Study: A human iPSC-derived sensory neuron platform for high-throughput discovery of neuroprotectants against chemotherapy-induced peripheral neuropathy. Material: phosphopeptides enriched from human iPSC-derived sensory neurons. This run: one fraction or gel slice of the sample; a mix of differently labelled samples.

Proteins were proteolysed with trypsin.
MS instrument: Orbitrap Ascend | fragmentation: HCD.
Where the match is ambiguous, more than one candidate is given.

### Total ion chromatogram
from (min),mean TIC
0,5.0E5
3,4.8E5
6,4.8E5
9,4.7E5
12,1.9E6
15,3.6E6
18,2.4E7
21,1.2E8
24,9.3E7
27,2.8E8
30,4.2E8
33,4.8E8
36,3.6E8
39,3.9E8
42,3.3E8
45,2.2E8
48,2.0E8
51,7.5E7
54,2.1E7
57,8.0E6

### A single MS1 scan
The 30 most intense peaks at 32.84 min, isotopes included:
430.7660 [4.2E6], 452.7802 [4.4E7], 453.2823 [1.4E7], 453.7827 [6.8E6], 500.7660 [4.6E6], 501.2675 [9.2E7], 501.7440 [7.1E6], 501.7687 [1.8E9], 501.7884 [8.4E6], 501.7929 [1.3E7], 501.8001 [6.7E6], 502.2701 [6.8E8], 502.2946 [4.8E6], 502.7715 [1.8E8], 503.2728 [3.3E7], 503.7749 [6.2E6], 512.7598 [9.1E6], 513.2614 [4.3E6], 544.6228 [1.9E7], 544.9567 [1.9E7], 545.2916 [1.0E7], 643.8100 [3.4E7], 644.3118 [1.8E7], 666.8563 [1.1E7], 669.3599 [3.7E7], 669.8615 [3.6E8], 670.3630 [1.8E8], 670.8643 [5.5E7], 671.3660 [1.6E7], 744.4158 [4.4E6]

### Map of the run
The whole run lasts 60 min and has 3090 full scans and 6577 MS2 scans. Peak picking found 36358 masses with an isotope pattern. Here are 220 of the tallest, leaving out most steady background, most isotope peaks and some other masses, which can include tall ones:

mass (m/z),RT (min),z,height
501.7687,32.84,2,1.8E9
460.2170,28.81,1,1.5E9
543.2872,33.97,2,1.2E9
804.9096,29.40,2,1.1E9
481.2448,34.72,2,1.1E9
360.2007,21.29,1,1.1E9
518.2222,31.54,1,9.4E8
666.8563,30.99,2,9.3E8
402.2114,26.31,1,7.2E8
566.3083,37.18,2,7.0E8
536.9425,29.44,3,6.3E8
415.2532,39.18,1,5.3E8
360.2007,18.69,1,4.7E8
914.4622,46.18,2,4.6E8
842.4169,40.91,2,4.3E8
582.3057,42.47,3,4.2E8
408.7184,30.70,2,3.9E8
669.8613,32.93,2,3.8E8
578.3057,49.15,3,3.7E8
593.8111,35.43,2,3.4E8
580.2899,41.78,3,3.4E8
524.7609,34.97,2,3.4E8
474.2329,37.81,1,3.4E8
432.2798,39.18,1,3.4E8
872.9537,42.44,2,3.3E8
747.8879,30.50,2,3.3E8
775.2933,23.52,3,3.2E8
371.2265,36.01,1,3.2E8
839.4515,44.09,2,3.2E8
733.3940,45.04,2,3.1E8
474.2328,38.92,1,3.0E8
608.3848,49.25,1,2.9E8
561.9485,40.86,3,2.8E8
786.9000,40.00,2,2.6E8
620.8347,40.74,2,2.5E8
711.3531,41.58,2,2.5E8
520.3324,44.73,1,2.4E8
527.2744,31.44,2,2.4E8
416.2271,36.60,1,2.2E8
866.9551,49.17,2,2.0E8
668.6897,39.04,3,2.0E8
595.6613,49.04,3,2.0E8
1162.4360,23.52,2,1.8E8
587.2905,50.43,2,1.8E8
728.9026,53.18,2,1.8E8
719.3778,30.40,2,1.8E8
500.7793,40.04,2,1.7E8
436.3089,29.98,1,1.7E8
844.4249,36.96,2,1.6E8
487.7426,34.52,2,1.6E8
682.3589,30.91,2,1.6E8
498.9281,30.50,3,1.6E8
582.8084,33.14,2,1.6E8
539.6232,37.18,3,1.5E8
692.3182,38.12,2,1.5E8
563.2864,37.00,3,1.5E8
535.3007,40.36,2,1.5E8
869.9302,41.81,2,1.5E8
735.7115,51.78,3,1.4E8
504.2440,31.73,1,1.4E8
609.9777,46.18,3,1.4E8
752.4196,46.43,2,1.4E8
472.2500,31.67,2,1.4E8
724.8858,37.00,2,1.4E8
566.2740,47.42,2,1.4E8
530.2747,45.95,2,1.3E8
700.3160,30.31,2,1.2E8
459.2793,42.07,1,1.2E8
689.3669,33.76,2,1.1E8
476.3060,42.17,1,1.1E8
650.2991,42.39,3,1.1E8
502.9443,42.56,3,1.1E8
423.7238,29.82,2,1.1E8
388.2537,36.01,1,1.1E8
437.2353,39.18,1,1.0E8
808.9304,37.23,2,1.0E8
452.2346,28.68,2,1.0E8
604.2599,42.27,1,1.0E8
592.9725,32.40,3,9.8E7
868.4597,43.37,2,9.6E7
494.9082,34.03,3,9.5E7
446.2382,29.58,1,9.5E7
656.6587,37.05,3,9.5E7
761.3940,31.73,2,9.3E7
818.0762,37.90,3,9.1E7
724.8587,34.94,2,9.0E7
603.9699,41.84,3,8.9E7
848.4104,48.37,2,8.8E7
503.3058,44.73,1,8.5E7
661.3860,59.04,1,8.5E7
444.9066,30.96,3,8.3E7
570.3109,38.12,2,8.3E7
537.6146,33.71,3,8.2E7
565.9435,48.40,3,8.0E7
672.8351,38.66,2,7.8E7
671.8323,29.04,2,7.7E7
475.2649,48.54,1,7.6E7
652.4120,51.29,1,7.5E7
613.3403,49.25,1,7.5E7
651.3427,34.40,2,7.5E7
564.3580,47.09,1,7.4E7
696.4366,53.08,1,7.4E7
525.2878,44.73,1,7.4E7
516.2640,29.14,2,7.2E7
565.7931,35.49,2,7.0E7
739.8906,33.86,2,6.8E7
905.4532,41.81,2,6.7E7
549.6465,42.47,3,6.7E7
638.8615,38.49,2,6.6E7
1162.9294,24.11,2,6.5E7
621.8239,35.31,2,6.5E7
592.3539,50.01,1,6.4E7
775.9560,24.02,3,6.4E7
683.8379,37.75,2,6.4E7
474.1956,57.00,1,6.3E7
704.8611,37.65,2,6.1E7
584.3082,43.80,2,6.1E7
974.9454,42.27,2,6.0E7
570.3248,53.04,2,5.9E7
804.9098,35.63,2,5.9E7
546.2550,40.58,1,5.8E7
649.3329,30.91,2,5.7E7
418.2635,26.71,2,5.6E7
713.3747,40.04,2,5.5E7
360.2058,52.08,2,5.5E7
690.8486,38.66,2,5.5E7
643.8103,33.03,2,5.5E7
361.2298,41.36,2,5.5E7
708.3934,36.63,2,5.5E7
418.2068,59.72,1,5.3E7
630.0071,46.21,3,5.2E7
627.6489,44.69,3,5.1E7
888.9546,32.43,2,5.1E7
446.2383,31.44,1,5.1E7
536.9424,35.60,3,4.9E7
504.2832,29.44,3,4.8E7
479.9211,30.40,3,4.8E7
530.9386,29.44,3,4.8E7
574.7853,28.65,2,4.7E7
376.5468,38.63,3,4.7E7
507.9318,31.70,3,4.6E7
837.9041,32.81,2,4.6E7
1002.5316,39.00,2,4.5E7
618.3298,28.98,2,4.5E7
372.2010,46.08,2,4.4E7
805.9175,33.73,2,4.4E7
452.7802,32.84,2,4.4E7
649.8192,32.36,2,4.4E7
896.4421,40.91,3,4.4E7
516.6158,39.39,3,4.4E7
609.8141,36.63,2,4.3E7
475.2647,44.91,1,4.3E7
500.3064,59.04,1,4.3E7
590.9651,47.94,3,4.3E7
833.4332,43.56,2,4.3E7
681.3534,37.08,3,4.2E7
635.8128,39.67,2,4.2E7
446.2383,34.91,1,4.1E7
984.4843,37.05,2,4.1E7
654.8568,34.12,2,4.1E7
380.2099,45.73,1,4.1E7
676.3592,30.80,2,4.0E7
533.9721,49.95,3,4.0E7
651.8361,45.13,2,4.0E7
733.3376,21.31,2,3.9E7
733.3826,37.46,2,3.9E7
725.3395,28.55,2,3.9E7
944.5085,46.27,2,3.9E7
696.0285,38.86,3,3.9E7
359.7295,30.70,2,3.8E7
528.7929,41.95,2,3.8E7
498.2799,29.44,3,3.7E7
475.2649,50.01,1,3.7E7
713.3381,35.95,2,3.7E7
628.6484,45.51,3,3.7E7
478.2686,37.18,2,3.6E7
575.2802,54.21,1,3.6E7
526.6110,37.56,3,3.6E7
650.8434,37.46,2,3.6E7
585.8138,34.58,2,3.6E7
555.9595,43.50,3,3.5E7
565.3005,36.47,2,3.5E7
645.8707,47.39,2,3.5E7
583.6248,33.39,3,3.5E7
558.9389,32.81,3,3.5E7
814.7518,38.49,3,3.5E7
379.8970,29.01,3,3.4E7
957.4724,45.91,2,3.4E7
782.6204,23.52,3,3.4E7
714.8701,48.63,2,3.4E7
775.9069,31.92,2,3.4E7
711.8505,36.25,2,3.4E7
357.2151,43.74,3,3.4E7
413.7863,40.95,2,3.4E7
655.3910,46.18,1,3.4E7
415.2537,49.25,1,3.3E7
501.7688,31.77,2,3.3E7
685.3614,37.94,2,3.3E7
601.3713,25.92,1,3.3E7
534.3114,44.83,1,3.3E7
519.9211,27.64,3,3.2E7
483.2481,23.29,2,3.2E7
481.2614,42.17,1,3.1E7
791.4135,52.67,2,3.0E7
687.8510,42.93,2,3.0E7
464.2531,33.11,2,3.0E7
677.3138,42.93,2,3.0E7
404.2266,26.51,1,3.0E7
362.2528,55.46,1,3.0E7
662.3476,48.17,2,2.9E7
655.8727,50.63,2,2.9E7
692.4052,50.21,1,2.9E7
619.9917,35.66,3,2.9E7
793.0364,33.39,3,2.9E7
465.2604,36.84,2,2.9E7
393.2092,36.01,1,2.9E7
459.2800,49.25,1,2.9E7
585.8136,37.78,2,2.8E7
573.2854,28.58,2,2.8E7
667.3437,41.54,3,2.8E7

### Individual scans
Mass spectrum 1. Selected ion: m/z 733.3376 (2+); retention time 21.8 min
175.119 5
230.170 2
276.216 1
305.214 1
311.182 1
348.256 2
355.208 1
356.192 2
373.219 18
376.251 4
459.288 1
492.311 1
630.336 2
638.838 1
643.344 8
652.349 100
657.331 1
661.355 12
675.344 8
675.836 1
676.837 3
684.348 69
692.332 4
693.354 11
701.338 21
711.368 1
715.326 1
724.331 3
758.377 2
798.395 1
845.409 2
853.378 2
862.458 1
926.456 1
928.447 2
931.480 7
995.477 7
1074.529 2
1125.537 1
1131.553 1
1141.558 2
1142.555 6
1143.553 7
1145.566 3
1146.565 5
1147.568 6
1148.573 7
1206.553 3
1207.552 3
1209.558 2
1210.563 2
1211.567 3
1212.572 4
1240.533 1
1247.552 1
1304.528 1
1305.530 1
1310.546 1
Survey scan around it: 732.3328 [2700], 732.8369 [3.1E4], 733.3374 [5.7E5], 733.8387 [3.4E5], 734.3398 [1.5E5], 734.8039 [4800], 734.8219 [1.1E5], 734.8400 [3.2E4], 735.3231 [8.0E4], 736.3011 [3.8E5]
Putative peptide: (tmtpro)-AM(ox)STSQS(ph)PTR, secure
Peaks accounted for: {"y1": 175.119, "y3": 373.219, "b1": 376.251, "b4": 711.368, "b5": 798.395, "b6": 926.456, "y3-H2O": 355.208, "y3-NH3": 356.192, "y6-H3PO4": 657.331, "y7-H3PO4": 758.377, "y8-H3PO4": 845.409, "b2-CH4SO": 459.288, "b4-H2O": 693.354, "b6-CH4SO": 862.458, "b7-H3PO4": 995.477, "a1": 348.256, "precursor-H3PO4^2": 684.348, "precursor-CH4SO^2": 701.338, "precursor-H2O^2": 724.331, "tag ion": 305.214}

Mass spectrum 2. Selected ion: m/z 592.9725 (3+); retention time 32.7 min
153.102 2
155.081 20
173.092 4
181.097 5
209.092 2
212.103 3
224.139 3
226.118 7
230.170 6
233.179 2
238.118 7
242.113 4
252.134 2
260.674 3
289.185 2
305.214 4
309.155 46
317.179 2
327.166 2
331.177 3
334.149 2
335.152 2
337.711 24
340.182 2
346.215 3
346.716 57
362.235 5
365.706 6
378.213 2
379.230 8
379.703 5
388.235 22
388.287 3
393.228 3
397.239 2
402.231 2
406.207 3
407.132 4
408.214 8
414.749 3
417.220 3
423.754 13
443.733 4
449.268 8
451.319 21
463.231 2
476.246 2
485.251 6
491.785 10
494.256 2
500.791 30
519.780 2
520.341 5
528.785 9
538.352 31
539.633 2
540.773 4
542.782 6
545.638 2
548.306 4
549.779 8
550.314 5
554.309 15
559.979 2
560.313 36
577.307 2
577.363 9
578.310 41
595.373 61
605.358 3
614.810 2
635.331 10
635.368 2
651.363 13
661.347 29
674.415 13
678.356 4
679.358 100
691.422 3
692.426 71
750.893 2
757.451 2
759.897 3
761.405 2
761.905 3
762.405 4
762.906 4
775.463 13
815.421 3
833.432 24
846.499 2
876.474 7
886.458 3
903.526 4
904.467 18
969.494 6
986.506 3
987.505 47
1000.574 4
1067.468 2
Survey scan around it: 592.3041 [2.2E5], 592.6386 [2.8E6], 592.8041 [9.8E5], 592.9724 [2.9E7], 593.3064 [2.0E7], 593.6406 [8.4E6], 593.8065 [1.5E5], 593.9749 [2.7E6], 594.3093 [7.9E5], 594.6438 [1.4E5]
Putative peptide: (tmtpro)-GSETPGAT(ph)PGSK(tmtpro), secure
Peaks accounted for: {"y1": 451.319, "y2": 538.352, "y3": 595.373, "y4": 692.426, "y4^2": 346.716, "y8^2": 549.779, "b1": 362.235, "b2": 449.268, "b3": 578.310, "b4": 679.358, "b6": 833.432, "b7": 904.467, "y2-H2O": 520.341, "y2-H2O^2": 260.674, "y3-H2O": 577.363, "y3-H2O^2": 289.185, "y4-H2O": 674.415, "y4-H2O^2": 337.711, "y5-H3PO4": 775.463, "y5-H3PO4^2": 388.235, "y6-H3PO4": 846.499, "y6-H3PO4^2": 423.754, "y7-H3PO4": 903.526, "y8-H3PO4": 1000.574, "y8-H3PO4^2": 500.791, "y8-H2O^2": 540.773, "b4-H2O": 661.347, "b6-H2O": 815.421, "b7-H2O": 886.458, "b8-H3PO4": 987.505, "b8-H2O": 1067.468, "a3": 550.314, "a4": 651.363, "a7": 876.474, "precursor-H3PO4^3": 560.313, "int PG": 155.081, "int PGA": 226.118, "int PGS": 242.113, "int TPGA": 327.166, "int PGAT(ph)": 407.132, "tag ion": 305.214}

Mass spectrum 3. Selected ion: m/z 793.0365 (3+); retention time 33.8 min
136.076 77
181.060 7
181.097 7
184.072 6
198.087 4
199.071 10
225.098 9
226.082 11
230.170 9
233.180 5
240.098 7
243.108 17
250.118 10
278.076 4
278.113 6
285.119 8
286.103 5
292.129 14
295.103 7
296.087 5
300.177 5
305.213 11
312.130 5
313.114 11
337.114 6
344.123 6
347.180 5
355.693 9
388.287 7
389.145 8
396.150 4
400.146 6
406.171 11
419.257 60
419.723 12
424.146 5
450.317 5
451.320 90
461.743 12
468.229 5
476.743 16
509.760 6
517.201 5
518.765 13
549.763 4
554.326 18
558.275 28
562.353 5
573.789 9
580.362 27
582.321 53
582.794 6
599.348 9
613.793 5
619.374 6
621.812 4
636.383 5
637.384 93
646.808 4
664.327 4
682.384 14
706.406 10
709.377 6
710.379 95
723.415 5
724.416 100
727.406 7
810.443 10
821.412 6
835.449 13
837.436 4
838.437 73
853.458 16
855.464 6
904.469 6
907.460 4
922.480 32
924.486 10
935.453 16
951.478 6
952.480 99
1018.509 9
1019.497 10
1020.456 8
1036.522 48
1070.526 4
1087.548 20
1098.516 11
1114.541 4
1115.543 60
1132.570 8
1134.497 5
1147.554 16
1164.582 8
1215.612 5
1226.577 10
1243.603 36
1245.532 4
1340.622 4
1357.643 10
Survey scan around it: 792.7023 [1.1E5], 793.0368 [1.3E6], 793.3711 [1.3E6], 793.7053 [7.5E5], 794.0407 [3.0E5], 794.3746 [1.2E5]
Putative peptide: (tmtpro)-NYQQNYQNS(ph)ESGEK(tmtpro), secure
Peaks accounted for: {"y1": 451.320, "y2": 580.362, "y3": 637.384, "y4": 724.416, "y5": 853.458, "y6": 1020.456, "y7": 1134.497, "b1": 419.257, "b2": 582.321, "b3": 710.379, "b4": 838.437, "b5": 952.480, "b6": 1115.543, "b7": 1243.603, "b8": 1357.643, "y2-H2O": 562.353, "y3-H2O": 619.374, "y4-H2O": 706.406, "y5-H2O": 835.449, "y6-H3PO4": 922.480, "y6-H3PO4^2": 461.743, "y7-H3PO4": 1036.522, "y7-H3PO4^2": 518.765, "y8-H3PO4": 1164.582, "y8-NH3": 1245.532, "y8-H3PO4^2": 582.794, "y9-H3PO4^2": 664.327, "b4-NH3": 821.412, "b5-NH3": 935.453, "b6-NH3": 1098.516, "b7-NH3": 1226.577, "b8-NH3": 1340.622, "a2": 554.326, "a3": 682.384, "a4": 810.443, "a5": 924.486, "a6": 1087.548, "a7": 1215.612, "int QN": 243.108, "int NY-CO": 250.118, "int NY": 278.113, "int YQ": 292.129, "int QNY": 406.171, "immonium Y": 136.076, "tag ion": 305.213}

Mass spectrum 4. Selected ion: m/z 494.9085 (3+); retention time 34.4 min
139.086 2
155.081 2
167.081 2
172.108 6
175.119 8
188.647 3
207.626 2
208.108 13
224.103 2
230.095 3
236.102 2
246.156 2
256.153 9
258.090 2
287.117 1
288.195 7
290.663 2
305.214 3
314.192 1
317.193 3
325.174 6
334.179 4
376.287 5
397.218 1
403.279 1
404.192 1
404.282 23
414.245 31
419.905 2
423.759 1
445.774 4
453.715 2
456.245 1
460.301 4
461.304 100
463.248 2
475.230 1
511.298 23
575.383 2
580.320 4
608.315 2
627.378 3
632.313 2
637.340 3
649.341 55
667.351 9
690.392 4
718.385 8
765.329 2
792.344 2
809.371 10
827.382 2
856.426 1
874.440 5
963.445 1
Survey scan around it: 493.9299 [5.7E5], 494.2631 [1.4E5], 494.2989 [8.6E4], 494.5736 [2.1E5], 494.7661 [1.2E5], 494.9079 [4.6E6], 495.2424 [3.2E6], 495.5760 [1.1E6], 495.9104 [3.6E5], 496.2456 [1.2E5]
Putative peptide: (tmtpro)-VGPC(cam)SS(ph)PPAAR, secure
Peaks accounted for: {"y1": 175.119, "y2": 246.156, "y3": 317.193, "y4": 414.245, "y4^2": 207.626, "y5": 511.298, "y5^2": 256.153, "y7": 765.329, "b1": 404.282, "b2": 461.304, "b4": 718.385, "y4-NH3": 397.218, "y6-H3PO4": 580.320, "y6-H3PO4^2": 290.663, "y7-H3PO4": 667.351, "y7-H3PO4^2": 334.179, "y8-H3PO4": 827.382, "b6-H3PO4": 874.440, "a1": 376.287, "a4": 690.392, "int GP": 155.081, "int PC(cam)-CO": 230.095, "int PC(cam)": 258.090, "tag ion": 305.214}

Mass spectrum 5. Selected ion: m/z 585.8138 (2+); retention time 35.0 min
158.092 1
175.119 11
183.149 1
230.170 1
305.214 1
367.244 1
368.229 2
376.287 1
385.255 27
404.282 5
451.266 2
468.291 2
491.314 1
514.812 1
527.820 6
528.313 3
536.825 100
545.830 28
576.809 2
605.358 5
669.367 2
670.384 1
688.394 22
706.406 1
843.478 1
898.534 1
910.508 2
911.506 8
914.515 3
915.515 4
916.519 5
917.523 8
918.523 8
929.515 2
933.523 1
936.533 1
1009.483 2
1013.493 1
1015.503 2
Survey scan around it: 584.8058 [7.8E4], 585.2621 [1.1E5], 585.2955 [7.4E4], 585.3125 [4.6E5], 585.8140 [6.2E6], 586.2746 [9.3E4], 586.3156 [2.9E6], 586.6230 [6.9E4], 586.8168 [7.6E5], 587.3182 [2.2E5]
Putative peptide: (tmtpro)-VSNT(ph)PLR, secure
Peaks accounted for: {"y1": 175.119, "y3": 385.255, "b1": 404.282, "b2": 491.314, "b3": 605.358, "y1-NH3": 158.092, "y3-H2O": 367.244, "y3-NH3": 368.229, "y4-H3PO4": 468.291, "y6-H3PO4": 669.367, "b4-H3PO4": 688.394, "b6-H3PO4": 898.534, "a1": 376.287, "precursor-H3PO4^2": 536.825, "precursor-H2O^2": 576.809, "tag ion": 305.214}

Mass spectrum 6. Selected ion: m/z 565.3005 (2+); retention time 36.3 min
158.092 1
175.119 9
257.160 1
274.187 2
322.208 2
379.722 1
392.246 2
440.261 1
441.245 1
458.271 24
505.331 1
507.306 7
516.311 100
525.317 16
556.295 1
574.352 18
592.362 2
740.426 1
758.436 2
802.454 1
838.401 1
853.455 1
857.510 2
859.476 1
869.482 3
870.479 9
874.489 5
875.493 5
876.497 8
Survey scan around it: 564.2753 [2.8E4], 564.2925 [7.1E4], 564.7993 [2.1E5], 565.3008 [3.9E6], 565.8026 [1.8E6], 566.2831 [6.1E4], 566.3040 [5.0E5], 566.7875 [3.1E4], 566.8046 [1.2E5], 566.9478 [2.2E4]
Putative peptide: (tmtpro)-SLS(ph)PSVR, secure
Peaks accounted for: {"y1": 175.119, "y2": 274.187, "y4": 458.271, "b1": 392.246, "b2": 505.331, "y1-NH3": 158.092, "y2-NH3": 257.160, "y4-H2O": 440.261, "y4-NH3": 441.245, "b3-H3PO4": 574.352, "b5-H3PO4": 758.436, "b5-H2O": 838.401, "b6-H3PO4": 857.510, "precursor-H3PO4^2": 516.311, "precursor-H2O^2": 556.295}

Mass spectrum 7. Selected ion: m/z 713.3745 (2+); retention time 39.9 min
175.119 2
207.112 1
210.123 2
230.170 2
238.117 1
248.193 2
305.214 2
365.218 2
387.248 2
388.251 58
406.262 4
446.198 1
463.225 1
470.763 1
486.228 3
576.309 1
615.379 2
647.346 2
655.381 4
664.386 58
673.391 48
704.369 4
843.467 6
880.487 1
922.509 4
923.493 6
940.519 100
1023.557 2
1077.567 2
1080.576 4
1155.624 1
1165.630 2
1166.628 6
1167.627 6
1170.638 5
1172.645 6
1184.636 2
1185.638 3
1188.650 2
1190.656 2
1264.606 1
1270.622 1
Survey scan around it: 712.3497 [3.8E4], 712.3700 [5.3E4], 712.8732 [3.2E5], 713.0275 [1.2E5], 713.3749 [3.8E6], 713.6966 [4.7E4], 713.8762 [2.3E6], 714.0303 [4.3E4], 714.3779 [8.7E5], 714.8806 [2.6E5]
Putative peptide: (tmtpro)-T(ph)PPVALNSSR, secure
Peaks accounted for: {"y1": 175.119, "y4": 463.225, "y5": 576.309, "y6": 647.346, "y8": 843.467, "y9": 940.519, "y9^2": 470.763, "b1": 486.228, "b7": 1077.567, "y4-NH3": 446.198, "y9-H2O": 922.509, "y9-NH3": 923.493, "precursor-H3PO4^2": 664.386, "precursor-H2O^2": 704.369, "int PPVA": 365.218, "tag ion": 305.214}

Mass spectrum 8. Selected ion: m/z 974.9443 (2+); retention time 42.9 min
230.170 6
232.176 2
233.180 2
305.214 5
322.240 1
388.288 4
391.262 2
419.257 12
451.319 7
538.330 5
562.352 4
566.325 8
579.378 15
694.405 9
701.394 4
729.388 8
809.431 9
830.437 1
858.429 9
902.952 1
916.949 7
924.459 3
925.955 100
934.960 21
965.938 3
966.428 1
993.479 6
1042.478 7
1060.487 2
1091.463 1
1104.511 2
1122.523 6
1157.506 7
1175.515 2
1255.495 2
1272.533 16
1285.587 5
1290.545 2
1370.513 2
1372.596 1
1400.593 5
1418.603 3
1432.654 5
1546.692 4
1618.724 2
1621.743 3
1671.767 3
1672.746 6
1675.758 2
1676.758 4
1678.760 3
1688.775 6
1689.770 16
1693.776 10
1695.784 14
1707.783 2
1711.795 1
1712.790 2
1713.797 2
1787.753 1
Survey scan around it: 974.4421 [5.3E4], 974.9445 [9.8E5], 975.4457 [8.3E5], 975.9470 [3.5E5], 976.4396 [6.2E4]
Putative peptide: (tmtpro)-NFYES(ph)DDDQK(tmtpro), secure
Peaks accounted for: {"y1": 451.319, "y2": 579.378, "y3": 694.405, "y4": 809.431, "y5": 924.459, "y6": 1091.463, "b1": 419.257, "b2": 566.325, "b3": 729.388, "b4": 858.429, "b8": 1370.513, "y2-NH3": 562.352, "y6-H3PO4": 993.479, "y7-H3PO4": 1122.523, "y8-H3PO4": 1285.587, "y9-H3PO4": 1432.654, "b6-H3PO4": 1042.478, "b7-H3PO4": 1157.506, "b8-H3PO4": 1272.533, "b9-H3PO4": 1400.593, "a1": 391.262, "a2": 538.330, "a3": 701.394, "a4": 830.437, "precursor-H3PO4^2": 925.955, "precursor-H2O^2": 965.938, "precursor-NH3^2": 966.428, "tag ion": 305.214}

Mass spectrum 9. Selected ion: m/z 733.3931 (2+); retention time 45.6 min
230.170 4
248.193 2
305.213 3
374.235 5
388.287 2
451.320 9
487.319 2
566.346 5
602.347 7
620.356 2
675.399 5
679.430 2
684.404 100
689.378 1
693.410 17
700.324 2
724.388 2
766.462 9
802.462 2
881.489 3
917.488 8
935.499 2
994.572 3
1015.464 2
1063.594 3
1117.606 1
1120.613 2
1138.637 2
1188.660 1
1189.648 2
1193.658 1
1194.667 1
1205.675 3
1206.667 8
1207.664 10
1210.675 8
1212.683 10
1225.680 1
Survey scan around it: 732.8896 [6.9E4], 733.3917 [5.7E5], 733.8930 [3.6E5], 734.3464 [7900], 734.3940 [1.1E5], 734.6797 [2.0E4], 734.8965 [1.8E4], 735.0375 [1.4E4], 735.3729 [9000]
Putative peptide: (tmtpro)-S(ph)LDSIDK(tmtpro), probable; else (tmtpro)-S(ph)LDSLDK(tmtpro), outside chance
The sequence fits with Ile and with Leu.
Peaks accounted for, assuming the first: {"y1": 451.320, "y2": 566.346, "y3": 679.430, "y4": 766.462, "y5": 881.489, "y6": 994.572, "b3": 700.324, "b6": 1015.464, "b2-H3PO4": 487.319, "b3-H3PO4": 602.347, "b4-H3PO4": 689.378, "b5-H3PO4": 802.462, "b6-H3PO4": 917.488, "precursor-H3PO4^2": 684.404, "precursor-H2O^2": 724.388, "tag ion": 305.213}

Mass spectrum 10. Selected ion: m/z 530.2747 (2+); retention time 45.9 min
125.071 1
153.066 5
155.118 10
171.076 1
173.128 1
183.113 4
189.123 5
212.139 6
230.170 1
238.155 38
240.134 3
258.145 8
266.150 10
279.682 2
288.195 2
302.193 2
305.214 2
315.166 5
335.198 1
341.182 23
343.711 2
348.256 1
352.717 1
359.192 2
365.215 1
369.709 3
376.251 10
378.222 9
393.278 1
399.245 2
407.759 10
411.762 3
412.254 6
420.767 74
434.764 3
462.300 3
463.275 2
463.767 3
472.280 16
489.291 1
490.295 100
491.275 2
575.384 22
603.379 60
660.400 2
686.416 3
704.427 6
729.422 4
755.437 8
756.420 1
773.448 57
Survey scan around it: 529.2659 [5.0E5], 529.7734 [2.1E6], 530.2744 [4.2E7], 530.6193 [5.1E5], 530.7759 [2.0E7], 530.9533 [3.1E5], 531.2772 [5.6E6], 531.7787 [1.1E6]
Putative peptide: (tmtpro)-ANITS(ph)LG, secure
Peaks accounted for: {"y2": 189.123, "b1": 376.251, "b2": 490.295, "b3": 603.379, "b4": 704.427, "y3-H3PO4": 258.145, "y4-H3PO4": 359.192, "b2-H2O": 472.280, "b4-H2O": 686.416, "b5-H3PO4": 773.448, "a1": 348.256, "a2": 462.300, "a3": 575.384, "tag ion": 305.214}

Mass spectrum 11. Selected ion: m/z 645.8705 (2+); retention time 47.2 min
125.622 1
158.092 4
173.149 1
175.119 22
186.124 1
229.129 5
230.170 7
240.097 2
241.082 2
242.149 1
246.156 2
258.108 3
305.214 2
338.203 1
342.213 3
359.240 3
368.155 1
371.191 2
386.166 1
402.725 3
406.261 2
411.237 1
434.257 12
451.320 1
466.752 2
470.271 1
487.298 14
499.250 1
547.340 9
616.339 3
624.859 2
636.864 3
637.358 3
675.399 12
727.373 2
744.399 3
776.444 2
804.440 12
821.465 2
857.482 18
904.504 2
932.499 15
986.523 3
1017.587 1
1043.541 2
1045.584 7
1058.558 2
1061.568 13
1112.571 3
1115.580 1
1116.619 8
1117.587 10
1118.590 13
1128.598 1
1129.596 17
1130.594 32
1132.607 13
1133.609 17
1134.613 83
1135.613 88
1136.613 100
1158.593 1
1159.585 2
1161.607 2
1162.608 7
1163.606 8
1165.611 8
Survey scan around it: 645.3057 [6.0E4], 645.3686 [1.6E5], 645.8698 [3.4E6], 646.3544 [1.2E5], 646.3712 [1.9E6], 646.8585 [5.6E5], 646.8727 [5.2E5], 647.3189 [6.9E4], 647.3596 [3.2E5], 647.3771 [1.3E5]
Putative peptide: (tmtpro)-ELQEQLAR, secure
Peaks accounted for: {"y1": 175.119, "y2": 246.156, "y3": 359.240, "y4": 487.298, "y5": 616.339, "y6": 744.399, "y7": 857.482, "b1": 434.257, "b2": 547.340, "b3": 675.399, "b4": 804.440, "b5": 932.499, "b6": 1045.584, "b7": 1116.619, "y1-NH3": 158.092, "y2-NH3": 229.129, "y3-NH3": 342.213, "y4-NH3": 470.271, "y6-NH3": 727.373, "a1": 406.261, "a4": 776.444, "a5": 904.504, "a6": 1017.587, "precursor-H2O^2": 636.864, "precursor-NH3^2": 637.358, "int QEQ-H2O": 368.155, "int LQE": 371.191, "int QEQ": 386.166, "int LQEQ": 499.250, "tag ion": 305.214}

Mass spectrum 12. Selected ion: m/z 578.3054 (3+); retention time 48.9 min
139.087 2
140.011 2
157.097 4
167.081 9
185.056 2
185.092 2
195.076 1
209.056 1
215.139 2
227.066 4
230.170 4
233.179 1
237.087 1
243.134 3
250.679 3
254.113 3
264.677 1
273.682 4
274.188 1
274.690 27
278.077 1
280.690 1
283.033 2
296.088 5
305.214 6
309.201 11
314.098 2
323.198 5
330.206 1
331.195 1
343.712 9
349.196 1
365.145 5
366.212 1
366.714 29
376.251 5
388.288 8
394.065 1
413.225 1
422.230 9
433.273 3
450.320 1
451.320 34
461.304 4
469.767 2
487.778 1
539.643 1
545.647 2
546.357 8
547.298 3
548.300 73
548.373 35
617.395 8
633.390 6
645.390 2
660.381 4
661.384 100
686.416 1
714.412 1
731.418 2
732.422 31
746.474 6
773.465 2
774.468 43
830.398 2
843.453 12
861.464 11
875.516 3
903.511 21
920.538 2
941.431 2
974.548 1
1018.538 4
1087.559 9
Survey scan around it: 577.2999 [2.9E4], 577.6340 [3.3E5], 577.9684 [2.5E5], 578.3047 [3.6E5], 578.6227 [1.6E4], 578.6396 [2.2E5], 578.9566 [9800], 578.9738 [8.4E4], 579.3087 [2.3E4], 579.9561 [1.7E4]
Putative peptide: (tmtpro)-AGDLLEDS(ph)PK(tmtpro), secure
Peaks accounted for: {"y1": 451.320, "y2": 548.373, "y2^2": 274.690, "y4": 830.398, "b1": 376.251, "b2": 433.273, "b3": 548.300, "b4": 661.384, "b5": 774.468, "b6": 903.511, "b7": 1018.538, "y3-H3PO4": 617.395, "y3-H3PO4^2": 309.201, "y4-H3PO4": 732.422, "y4-H3PO4^2": 366.714, "y5-H3PO4": 861.464, "y5-H2O": 941.431, "y6-H3PO4": 974.548, "y6-H3PO4^2": 487.778, "b8-H3PO4": 1087.559, "a4": 633.390, "a5": 746.474, "a6": 875.516, "precursor-H3PO4^3": 545.647, "int LE-CO": 215.139, "int LE": 243.134, "int DS(ph)": 283.033, "tag ion": 305.214}

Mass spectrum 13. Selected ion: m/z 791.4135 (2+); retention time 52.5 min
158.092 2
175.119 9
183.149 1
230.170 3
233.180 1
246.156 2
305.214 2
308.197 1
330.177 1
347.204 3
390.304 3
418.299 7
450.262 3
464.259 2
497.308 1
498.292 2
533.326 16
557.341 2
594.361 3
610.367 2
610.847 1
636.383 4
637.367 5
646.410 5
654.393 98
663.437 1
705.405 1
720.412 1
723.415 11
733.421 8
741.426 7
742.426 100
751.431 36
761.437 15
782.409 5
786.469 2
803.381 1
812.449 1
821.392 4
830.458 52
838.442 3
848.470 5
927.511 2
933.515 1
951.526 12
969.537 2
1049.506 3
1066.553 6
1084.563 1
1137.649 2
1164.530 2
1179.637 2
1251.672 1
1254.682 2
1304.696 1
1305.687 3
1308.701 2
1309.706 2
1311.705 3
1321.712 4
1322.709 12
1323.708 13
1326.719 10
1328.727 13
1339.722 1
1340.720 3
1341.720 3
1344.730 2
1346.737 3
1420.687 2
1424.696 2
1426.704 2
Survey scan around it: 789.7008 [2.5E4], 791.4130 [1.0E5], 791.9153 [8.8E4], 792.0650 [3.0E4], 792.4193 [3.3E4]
Putative peptide: (tmtpro)-LDIDS(ph)PPITAR, secure
Peaks accounted for: {"y1": 175.119, "y2": 246.156, "y3": 347.204, "y5": 557.341, "y6": 654.393, "y7": 821.392, "y9": 1049.506, "y10": 1164.530, "b1": 418.299, "b2": 533.326, "b3": 646.410, "b4": 761.437, "y1-NH3": 158.092, "y3-NH3": 330.177, "y6-H2O": 636.383, "y6-NH3": 637.367, "y7-H3PO4": 723.415, "y7-H2O": 803.381, "y8-H3PO4": 838.442, "y9-H3PO4": 951.526, "y10-H3PO4": 1066.553, "b5-H3PO4": 830.458, "b6-H3PO4": 927.511, "b8-H3PO4": 1137.649, "a1": 390.304, "precursor-H3PO4^2": 742.426, "precursor-H2O^2": 782.409, "int PPI": 308.197, "tag ion": 305.214}

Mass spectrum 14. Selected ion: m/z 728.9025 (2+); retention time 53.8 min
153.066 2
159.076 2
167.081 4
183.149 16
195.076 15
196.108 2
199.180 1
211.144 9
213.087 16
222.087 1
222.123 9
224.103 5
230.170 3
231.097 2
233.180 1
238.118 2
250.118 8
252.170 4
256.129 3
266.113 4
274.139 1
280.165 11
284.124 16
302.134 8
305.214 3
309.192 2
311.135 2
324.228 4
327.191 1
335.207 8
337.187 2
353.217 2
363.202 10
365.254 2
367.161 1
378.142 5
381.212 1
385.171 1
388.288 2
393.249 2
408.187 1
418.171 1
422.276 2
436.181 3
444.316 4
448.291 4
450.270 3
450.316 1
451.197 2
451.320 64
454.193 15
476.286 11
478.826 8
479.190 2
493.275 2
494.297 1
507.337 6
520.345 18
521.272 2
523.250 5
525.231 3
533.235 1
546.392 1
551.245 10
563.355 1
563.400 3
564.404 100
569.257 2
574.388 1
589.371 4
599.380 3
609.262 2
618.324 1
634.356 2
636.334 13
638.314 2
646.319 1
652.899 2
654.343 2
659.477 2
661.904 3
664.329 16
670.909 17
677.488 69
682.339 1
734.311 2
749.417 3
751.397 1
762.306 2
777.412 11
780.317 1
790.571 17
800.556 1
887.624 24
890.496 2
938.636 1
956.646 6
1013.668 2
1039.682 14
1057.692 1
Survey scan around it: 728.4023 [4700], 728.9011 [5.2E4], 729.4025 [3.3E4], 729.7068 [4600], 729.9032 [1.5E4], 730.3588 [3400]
Putative peptide: (ac)-TSATS(ph)PIILK(tmtpro), secure
Peaks accounted for: {"y1": 451.320, "y2": 564.404, "y3": 677.488, "y4": 790.571, "y5": 887.624, "y5^2": 444.316, "b2": 231.097, "b3": 302.134, "b7": 780.317, "y2-H2O": 546.392, "y3-H2O": 659.477, "y6-H3PO4": 956.646, "y6-H3PO4^2": 478.826, "y7-H3PO4": 1057.692, "b2-H2O": 213.087, "b3-H2O": 284.124, "b4-H2O": 385.171, "b6-H3PO4": 569.257, "b7-H3PO4": 682.339, "b7-H2O": 762.306, "a3": 274.139, "int SA": 159.076, "int PI-CO": 183.149, "int PI": 211.144, "int PII": 324.228, "int S(ph)PI": 378.142, "int TS(ph)PI": 479.190, "tag ion": 305.214}

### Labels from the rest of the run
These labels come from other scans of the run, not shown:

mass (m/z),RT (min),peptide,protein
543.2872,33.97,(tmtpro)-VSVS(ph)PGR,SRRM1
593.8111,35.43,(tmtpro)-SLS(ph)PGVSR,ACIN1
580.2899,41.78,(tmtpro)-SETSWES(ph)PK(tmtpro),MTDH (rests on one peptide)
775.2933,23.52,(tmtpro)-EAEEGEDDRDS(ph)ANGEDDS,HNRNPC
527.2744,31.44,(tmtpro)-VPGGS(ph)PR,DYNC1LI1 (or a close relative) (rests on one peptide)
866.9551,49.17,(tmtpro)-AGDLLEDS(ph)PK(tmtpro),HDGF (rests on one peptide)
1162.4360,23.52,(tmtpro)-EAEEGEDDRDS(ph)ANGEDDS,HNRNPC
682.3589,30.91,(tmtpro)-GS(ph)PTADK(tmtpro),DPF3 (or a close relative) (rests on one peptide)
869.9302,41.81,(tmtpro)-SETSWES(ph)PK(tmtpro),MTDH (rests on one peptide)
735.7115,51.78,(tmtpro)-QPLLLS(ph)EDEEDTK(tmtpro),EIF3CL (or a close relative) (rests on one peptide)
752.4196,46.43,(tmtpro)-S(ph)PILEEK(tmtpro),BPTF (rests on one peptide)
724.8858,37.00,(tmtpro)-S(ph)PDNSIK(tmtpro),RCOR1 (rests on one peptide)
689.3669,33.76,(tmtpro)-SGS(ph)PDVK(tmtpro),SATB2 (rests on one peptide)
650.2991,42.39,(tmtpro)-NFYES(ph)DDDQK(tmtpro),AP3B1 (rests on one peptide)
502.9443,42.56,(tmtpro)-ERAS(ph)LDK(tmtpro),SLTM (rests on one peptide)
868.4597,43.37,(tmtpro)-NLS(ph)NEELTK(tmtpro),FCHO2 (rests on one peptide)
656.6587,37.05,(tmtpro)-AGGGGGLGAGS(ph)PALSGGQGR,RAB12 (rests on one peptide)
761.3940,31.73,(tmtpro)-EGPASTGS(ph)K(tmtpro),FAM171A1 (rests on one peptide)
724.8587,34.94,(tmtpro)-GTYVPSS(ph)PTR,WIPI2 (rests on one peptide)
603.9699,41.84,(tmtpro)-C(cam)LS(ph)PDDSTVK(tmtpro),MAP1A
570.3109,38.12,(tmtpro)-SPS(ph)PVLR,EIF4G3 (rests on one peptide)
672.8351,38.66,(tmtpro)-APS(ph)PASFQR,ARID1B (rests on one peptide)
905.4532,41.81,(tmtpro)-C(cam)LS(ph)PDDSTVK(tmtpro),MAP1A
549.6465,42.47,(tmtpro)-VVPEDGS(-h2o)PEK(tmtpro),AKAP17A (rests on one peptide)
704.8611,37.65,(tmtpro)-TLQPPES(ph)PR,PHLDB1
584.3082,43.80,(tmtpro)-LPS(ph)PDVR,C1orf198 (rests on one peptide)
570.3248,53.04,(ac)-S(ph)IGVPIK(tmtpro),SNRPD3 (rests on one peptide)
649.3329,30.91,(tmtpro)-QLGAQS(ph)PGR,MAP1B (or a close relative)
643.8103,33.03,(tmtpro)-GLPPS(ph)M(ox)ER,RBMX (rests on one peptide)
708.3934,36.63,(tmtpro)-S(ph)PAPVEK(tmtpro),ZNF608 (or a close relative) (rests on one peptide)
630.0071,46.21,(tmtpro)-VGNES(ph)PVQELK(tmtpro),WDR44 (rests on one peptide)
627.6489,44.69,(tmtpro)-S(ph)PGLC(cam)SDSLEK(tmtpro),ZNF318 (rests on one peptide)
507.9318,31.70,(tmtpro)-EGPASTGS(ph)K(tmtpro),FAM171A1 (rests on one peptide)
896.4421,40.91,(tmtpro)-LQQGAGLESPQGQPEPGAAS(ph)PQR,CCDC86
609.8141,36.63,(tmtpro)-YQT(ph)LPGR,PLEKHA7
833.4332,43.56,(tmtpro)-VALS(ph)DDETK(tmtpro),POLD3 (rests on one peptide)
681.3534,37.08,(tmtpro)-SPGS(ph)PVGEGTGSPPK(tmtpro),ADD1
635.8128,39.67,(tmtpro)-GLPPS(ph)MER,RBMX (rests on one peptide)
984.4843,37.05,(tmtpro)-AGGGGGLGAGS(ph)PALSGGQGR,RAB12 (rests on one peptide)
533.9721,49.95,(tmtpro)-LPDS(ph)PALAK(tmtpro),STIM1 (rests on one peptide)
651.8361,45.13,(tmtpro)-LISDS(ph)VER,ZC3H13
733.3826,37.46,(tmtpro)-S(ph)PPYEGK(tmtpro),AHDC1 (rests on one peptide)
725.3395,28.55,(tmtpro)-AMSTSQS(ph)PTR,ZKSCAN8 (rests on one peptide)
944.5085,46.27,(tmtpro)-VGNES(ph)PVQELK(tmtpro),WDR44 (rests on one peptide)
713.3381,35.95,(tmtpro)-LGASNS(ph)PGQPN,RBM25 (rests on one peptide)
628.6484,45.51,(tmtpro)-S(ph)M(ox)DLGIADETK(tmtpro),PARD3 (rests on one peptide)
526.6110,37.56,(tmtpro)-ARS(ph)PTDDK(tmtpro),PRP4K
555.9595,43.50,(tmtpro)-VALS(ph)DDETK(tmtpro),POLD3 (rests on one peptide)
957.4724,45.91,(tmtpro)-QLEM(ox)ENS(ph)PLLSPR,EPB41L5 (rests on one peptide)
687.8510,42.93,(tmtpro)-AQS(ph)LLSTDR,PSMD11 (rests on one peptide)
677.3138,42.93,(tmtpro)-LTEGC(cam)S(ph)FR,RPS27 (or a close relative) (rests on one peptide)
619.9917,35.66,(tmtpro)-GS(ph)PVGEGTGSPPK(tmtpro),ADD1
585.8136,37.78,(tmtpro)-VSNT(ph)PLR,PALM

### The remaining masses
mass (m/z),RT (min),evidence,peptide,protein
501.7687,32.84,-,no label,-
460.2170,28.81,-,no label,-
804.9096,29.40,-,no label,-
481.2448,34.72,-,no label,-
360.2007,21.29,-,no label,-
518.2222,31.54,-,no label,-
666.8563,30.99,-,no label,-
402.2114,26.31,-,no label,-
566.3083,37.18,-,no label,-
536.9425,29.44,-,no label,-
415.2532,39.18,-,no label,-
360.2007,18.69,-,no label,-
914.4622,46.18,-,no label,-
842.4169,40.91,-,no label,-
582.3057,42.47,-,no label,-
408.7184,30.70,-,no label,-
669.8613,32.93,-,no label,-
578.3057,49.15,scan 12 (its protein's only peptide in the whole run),(tmtpro)-AGDLLEDS(ph)PK(tmtpro),HDGF (rests on one peptide)
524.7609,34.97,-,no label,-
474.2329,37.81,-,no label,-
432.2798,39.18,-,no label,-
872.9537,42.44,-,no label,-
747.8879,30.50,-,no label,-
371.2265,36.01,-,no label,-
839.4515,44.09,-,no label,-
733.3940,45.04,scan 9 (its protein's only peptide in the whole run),(tmtpro)-S(ph)LDSIDK(tmtpro),FRYL (or a close relative) (rests on one peptide)
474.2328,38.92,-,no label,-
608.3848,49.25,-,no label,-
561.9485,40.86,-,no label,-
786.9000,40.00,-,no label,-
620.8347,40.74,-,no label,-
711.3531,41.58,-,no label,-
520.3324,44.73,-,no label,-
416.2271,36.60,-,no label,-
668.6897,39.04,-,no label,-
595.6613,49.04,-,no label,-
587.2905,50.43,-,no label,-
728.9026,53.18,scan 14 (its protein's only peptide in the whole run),(ac)-TSATS(ph)PIILK(tmtpro),CTNNA2 (rests on one peptide)
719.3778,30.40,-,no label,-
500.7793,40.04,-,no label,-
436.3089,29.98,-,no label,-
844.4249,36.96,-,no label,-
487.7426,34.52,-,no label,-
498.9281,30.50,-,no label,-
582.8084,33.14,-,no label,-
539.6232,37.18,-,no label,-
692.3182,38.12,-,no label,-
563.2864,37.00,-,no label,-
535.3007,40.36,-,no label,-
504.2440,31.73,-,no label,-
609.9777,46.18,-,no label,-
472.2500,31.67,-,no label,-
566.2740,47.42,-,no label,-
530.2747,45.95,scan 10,(tmtpro)-ANITS(ph)LG,DPYSL2
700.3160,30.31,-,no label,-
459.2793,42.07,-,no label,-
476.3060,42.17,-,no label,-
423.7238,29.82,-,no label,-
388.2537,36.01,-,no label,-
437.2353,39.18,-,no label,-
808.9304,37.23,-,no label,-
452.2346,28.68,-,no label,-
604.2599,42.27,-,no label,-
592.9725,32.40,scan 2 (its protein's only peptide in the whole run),(tmtpro)-GSETPGAT(ph)PGSK(tmtpro),SF3B1 (rests on one peptide)
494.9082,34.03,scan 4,(tmtpro)-VGPC(cam)SS(ph)PPAAR,DLG5
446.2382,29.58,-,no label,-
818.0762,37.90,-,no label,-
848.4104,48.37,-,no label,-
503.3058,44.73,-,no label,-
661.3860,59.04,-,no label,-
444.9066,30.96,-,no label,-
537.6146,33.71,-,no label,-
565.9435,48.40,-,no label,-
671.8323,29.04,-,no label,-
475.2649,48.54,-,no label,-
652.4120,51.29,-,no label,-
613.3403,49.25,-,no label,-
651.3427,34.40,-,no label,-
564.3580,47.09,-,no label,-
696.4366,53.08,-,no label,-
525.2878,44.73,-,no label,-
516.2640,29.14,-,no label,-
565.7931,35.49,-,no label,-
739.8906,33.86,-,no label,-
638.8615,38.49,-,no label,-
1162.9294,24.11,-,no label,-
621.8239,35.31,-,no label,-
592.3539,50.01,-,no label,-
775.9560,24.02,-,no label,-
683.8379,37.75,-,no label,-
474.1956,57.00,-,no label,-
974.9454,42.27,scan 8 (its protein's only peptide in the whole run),(tmtpro)-NFYES(ph)DDDQK(tmtpro),AP3B1 (rests on one peptide)
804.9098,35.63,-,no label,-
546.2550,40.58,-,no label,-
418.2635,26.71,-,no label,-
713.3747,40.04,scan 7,(tmtpro)-T(ph)PPVALNSSR,SRRM2
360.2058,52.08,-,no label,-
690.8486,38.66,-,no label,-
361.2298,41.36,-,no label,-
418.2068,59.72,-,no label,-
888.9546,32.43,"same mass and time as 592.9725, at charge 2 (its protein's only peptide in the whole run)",(tmtpro)-GSETPGAT(ph)PGSK(tmtpro),SF3B1 (rests on one peptide)
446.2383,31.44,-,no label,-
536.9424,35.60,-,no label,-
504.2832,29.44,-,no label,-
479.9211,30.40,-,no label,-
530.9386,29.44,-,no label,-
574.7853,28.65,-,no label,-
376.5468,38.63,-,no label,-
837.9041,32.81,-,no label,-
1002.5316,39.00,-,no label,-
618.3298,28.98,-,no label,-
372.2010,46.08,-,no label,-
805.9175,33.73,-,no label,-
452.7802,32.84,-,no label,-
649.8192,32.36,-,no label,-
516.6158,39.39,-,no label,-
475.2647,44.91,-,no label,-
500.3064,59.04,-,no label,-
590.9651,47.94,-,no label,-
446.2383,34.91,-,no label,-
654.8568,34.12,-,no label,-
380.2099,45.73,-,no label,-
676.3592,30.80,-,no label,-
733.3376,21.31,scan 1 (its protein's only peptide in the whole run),(tmtpro)-AM(ox)STSQS(ph)PTR,ZKSCAN8 (rests on one peptide)
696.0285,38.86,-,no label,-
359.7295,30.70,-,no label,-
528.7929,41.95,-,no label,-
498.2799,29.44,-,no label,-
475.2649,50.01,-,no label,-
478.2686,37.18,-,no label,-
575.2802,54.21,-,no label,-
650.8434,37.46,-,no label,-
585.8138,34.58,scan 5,(tmtpro)-VSNT(ph)PLR,PALM
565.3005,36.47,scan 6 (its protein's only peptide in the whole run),(tmtpro)-SLS(ph)PSVR,ARHGEF17 (rests on one peptide)
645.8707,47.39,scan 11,(tmtpro)-ELQEQLAR,GFAP
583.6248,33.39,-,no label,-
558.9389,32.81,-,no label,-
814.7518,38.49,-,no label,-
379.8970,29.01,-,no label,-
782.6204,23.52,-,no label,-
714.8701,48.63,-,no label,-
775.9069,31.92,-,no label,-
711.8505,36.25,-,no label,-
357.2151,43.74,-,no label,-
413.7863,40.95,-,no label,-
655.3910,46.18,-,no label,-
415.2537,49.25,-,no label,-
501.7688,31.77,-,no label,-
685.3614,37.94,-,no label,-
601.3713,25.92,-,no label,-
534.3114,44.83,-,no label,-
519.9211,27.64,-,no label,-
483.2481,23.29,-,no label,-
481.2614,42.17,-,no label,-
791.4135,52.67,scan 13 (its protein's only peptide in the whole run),(tmtpro)-LDIDS(ph)PPITAR,PKM (rests on one peptide)
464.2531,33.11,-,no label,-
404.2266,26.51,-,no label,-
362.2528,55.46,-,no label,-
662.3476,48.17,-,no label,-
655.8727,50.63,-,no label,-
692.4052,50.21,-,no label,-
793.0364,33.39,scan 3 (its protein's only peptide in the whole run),(tmtpro)-NYQQNYQNS(ph)ESGEK(tmtpro),YBX1 (rests on one peptide)
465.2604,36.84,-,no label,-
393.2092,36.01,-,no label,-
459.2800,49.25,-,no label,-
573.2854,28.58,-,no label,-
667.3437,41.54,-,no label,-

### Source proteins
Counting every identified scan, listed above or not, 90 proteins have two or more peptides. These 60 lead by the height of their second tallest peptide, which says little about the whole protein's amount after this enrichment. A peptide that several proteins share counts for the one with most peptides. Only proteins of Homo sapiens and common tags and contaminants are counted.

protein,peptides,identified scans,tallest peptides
"Serine/arginine repetitive matrix protein 1 (SRRM1, Q8IYB3)",6,39,1.2E9 1.5E8 3.3E6
"Alpha-adducin (ADD1, P35611)",2,10,4.2E7 2.9E7
"Glial fibrillary acidic protein (GFAP, P14136)",8,23,3.5E7 2.5E7 2.0E6
"Serine/arginine repetitive matrix protein 2 (SRRM2, Q9UQ35)",14,50,5.5E7 2.0E7 3.0E6
"LIM domain and actin-binding protein 1 (LIMA1, Q9UHB6)",2,9,2.0E7 1.9E7
"Microtubule-associated protein 1B (MAP1B, P46821)",11,22,5.7E7 1.5E7 9.4E6
"Catenin delta-2 (CTNND2, Q9UQB3)",5,25,1.4E8 1.3E7 6.3E6
"Pleckstrin homology domain-containing family A member 7 (PLEKHA7, Q6IQ23)",3,12,4.3E7 1.3E7 0
"Vimentin (VIM, P08670)",8,26,1.9E7 1.2E7 1.0E7
"Disks large homolog 5 (DLG5, Q8TDM6)",3,11,9.5E7 1.2E7 0
"Inositol-trisphosphate 3-kinase B (ITPKB, P27987)",3,7,2.4E7 7.1E6 2.2E6
"Microtubule-associated protein 4 (MAP4, P27816)",5,12,1.3E7 6.9E6 2.3E6
"TP53-binding protein 1 (TP53BP1, Q12888)",4,10,2.4E7 6.6E6 0
"Protein SON (SON, P18583)",2,15,4.2E6 3.6E6
"SLAIN motif-containing protein 2 (SLAIN2, Q9P270)",2,5,2.0E7 3.3E6
"SRC kinase signaling inhibitor 1 (SRCIN1, Q9C0H9)",2,3,5.4E6 2.9E6
"Paralemmin-1 (PALM, O75781)",4,11,3.6E7 2.8E6 1.0E6
"Bcl-2-associated transcription factor 1 (BCLAF1, Q9NYF8)",3,7,4.6E6 2.8E6 5.7E5
"Hepatoma-derived growth factor-related protein 2 (HDGFL2, Q7Z4V5)",2,6,1.2E7 2.8E6
"Heterogeneous nuclear ribonucleoproteins C1/C2 (HNRNPC, P07910)",4,29,3.2E8 2.7E6 1.7E6
"Chromosome alignment-maintaining phosphoprotein 1 (CHAMP1, Q96JM3)",3,5,3.7E6 2.7E6 0
"Tyrosine-protein phosphatase non-receptor type 14 (PTPN14, Q15678)",2,6,1.1E7 2.4E6
"1-phosphatidylinositol 4,5-bisphosphate phosphodiesterase eta-1 (PLCH1, Q4KWH8)",2,3,1.7E7 2.4E6
"Protein TASOR 2 (TASOR2, Q5VWN6)",2,2,5.4E6 2.2E6
"Serine/threonine-protein kinase PRP4 homolog (PRP4K, Q13523)",3,12,3.6E7 1.7E6 1.3E5
"Apoptotic chromatin condensation inducer in the nucleus (ACIN1, Q9UKV3)",2,17,3.4E8 1.6E6
"MARCKS-related protein (MARCKSL1, P49006)",6,9,4.8E6 1.4E6 1.2E6
"Nestin (NES, P48681)",4,8,2.8E6 1.4E6 1.0E6
"RNA-binding protein 14 (RBM14, Q96PK6)",3,3,1.8E6 1.4E6 0
"Dihydropyrimidinase-related protein 2 (DPYSL2, Q16555)",4,5,1.3E8 1.1E6 6.7E5
"Kinesin-like protein KIF26B (KIF26B, Q2KJY2)",2,3,2.8E6 1.1E6
"Uncharacterized protein KIAA1671 (KIAA1671, Q9BY89)",2,5,4.1E6 9.9E5
"Sorting nexin-17 (SNX17, Q15036)",2,3,2.1E7 9.9E5
"Protein ITPRID2 (ITPRID2, P28290)",3,4,2.5E6 9.6E5 7.5E5
"Insulin receptor substrate 2 (IRS2, Q9Y4H2)",2,2,2.5E6 9.3E5
"Pleckstrin homology-like domain family B member 1 (PHLDB1, Q86UU1)",2,12,6.1E7 8.9E5
"Neural cell adhesion molecule 1 (NCAM1, P13591)",4,4,1.5E6 8.7E5 2.4E5
"RNA-binding protein 10 (RBM10, P98175)",2,2,6.0E6 8.7E5
"Formin-2 (FMN2, Q9NZ56)",4,5,2.7E6 7.7E5 5.1E5
"Cytospin-B (SPECC1, Q5M775)",4,13,1.2E6 7.1E5 0
"Protein scribble homolog (SCRIB, Q14160)",3,4,1.2E6 7.1E5 7.0E5
"Neuroblast differentiation-associated protein AHNAK (AHNAK, Q09666)",2,2,2.3E6 6.9E5
"Cyclin-dependent kinase 13 (CDK13, Q14004)",2,2,7.7E5 6.9E5
"Prelamin-A/C (LMNA, P02545)",3,4,7.6E6 6.1E5 1.5E4
"Filamin-A (FLNA, P21333)",3,6,2.5E7 5.4E5 3.3E5
"Myristoylated alanine-rich C-kinase substrate (MARCKS, P29966)",2,4,1.6E6 5.4E5
"Thyroid hormone receptor-associated protein 3 (THRAP3, Q9Y2W1)",2,2,9.4E5 5.1E5
"MAP7 domain-containing protein 1 (MAP7D1, Q3KQU3)",3,5,1.5E6 5.0E5 0
"Palmitoyltransferase ZDHHC5 (ZDHHC5, Q9C0B5)",3,5,1.5E6 4.9E5 0
"Isoform LCRMP-4 of Dihydropyrimidinase-related protein 3 (DPYSL3, Q14195-2) (or a close relative)",2,4,1.0E7 4.9E5
"Microtubule-associated protein 2 (MAP2, P11137)",2,2,3.8E6 4.6E5
"Catenin delta-1 (CTNND1, O60716)",2,2,4.6E5 2.8E5
"Coiled-coil domain-containing protein 86 (CCDC86, Q9H6F5)",2,6,4.4E7 2.7E5
"Protein capicua homolog (CIC, Q96RK0)",2,2,6.1E5 2.6E5
"Histone-lysine N-methyltransferase 2D (KMT2D, O14686)",2,2,1.2E6 2.5E5
"Microtubule-associated protein 1A (MAP1A, P78559)",3,8,8.9E7 2.4E5 0
"14-3-3 protein beta/alpha (YWHAB, P31946)",2,4,3.0E6 2.4E5
"Kinesin-like protein KIF1B (KIF1B, O60333)",2,2,3.9E7 2.3E5
"Zinc finger CCCH-type antiviral protein 1 (ZC3HAV1, Q7Z2W4)",2,5,6.0E6 1.5E5
"Ribosome-binding protein 1 (RRBP1, Q9P2E9)",2,2,1.5E6 8.1E4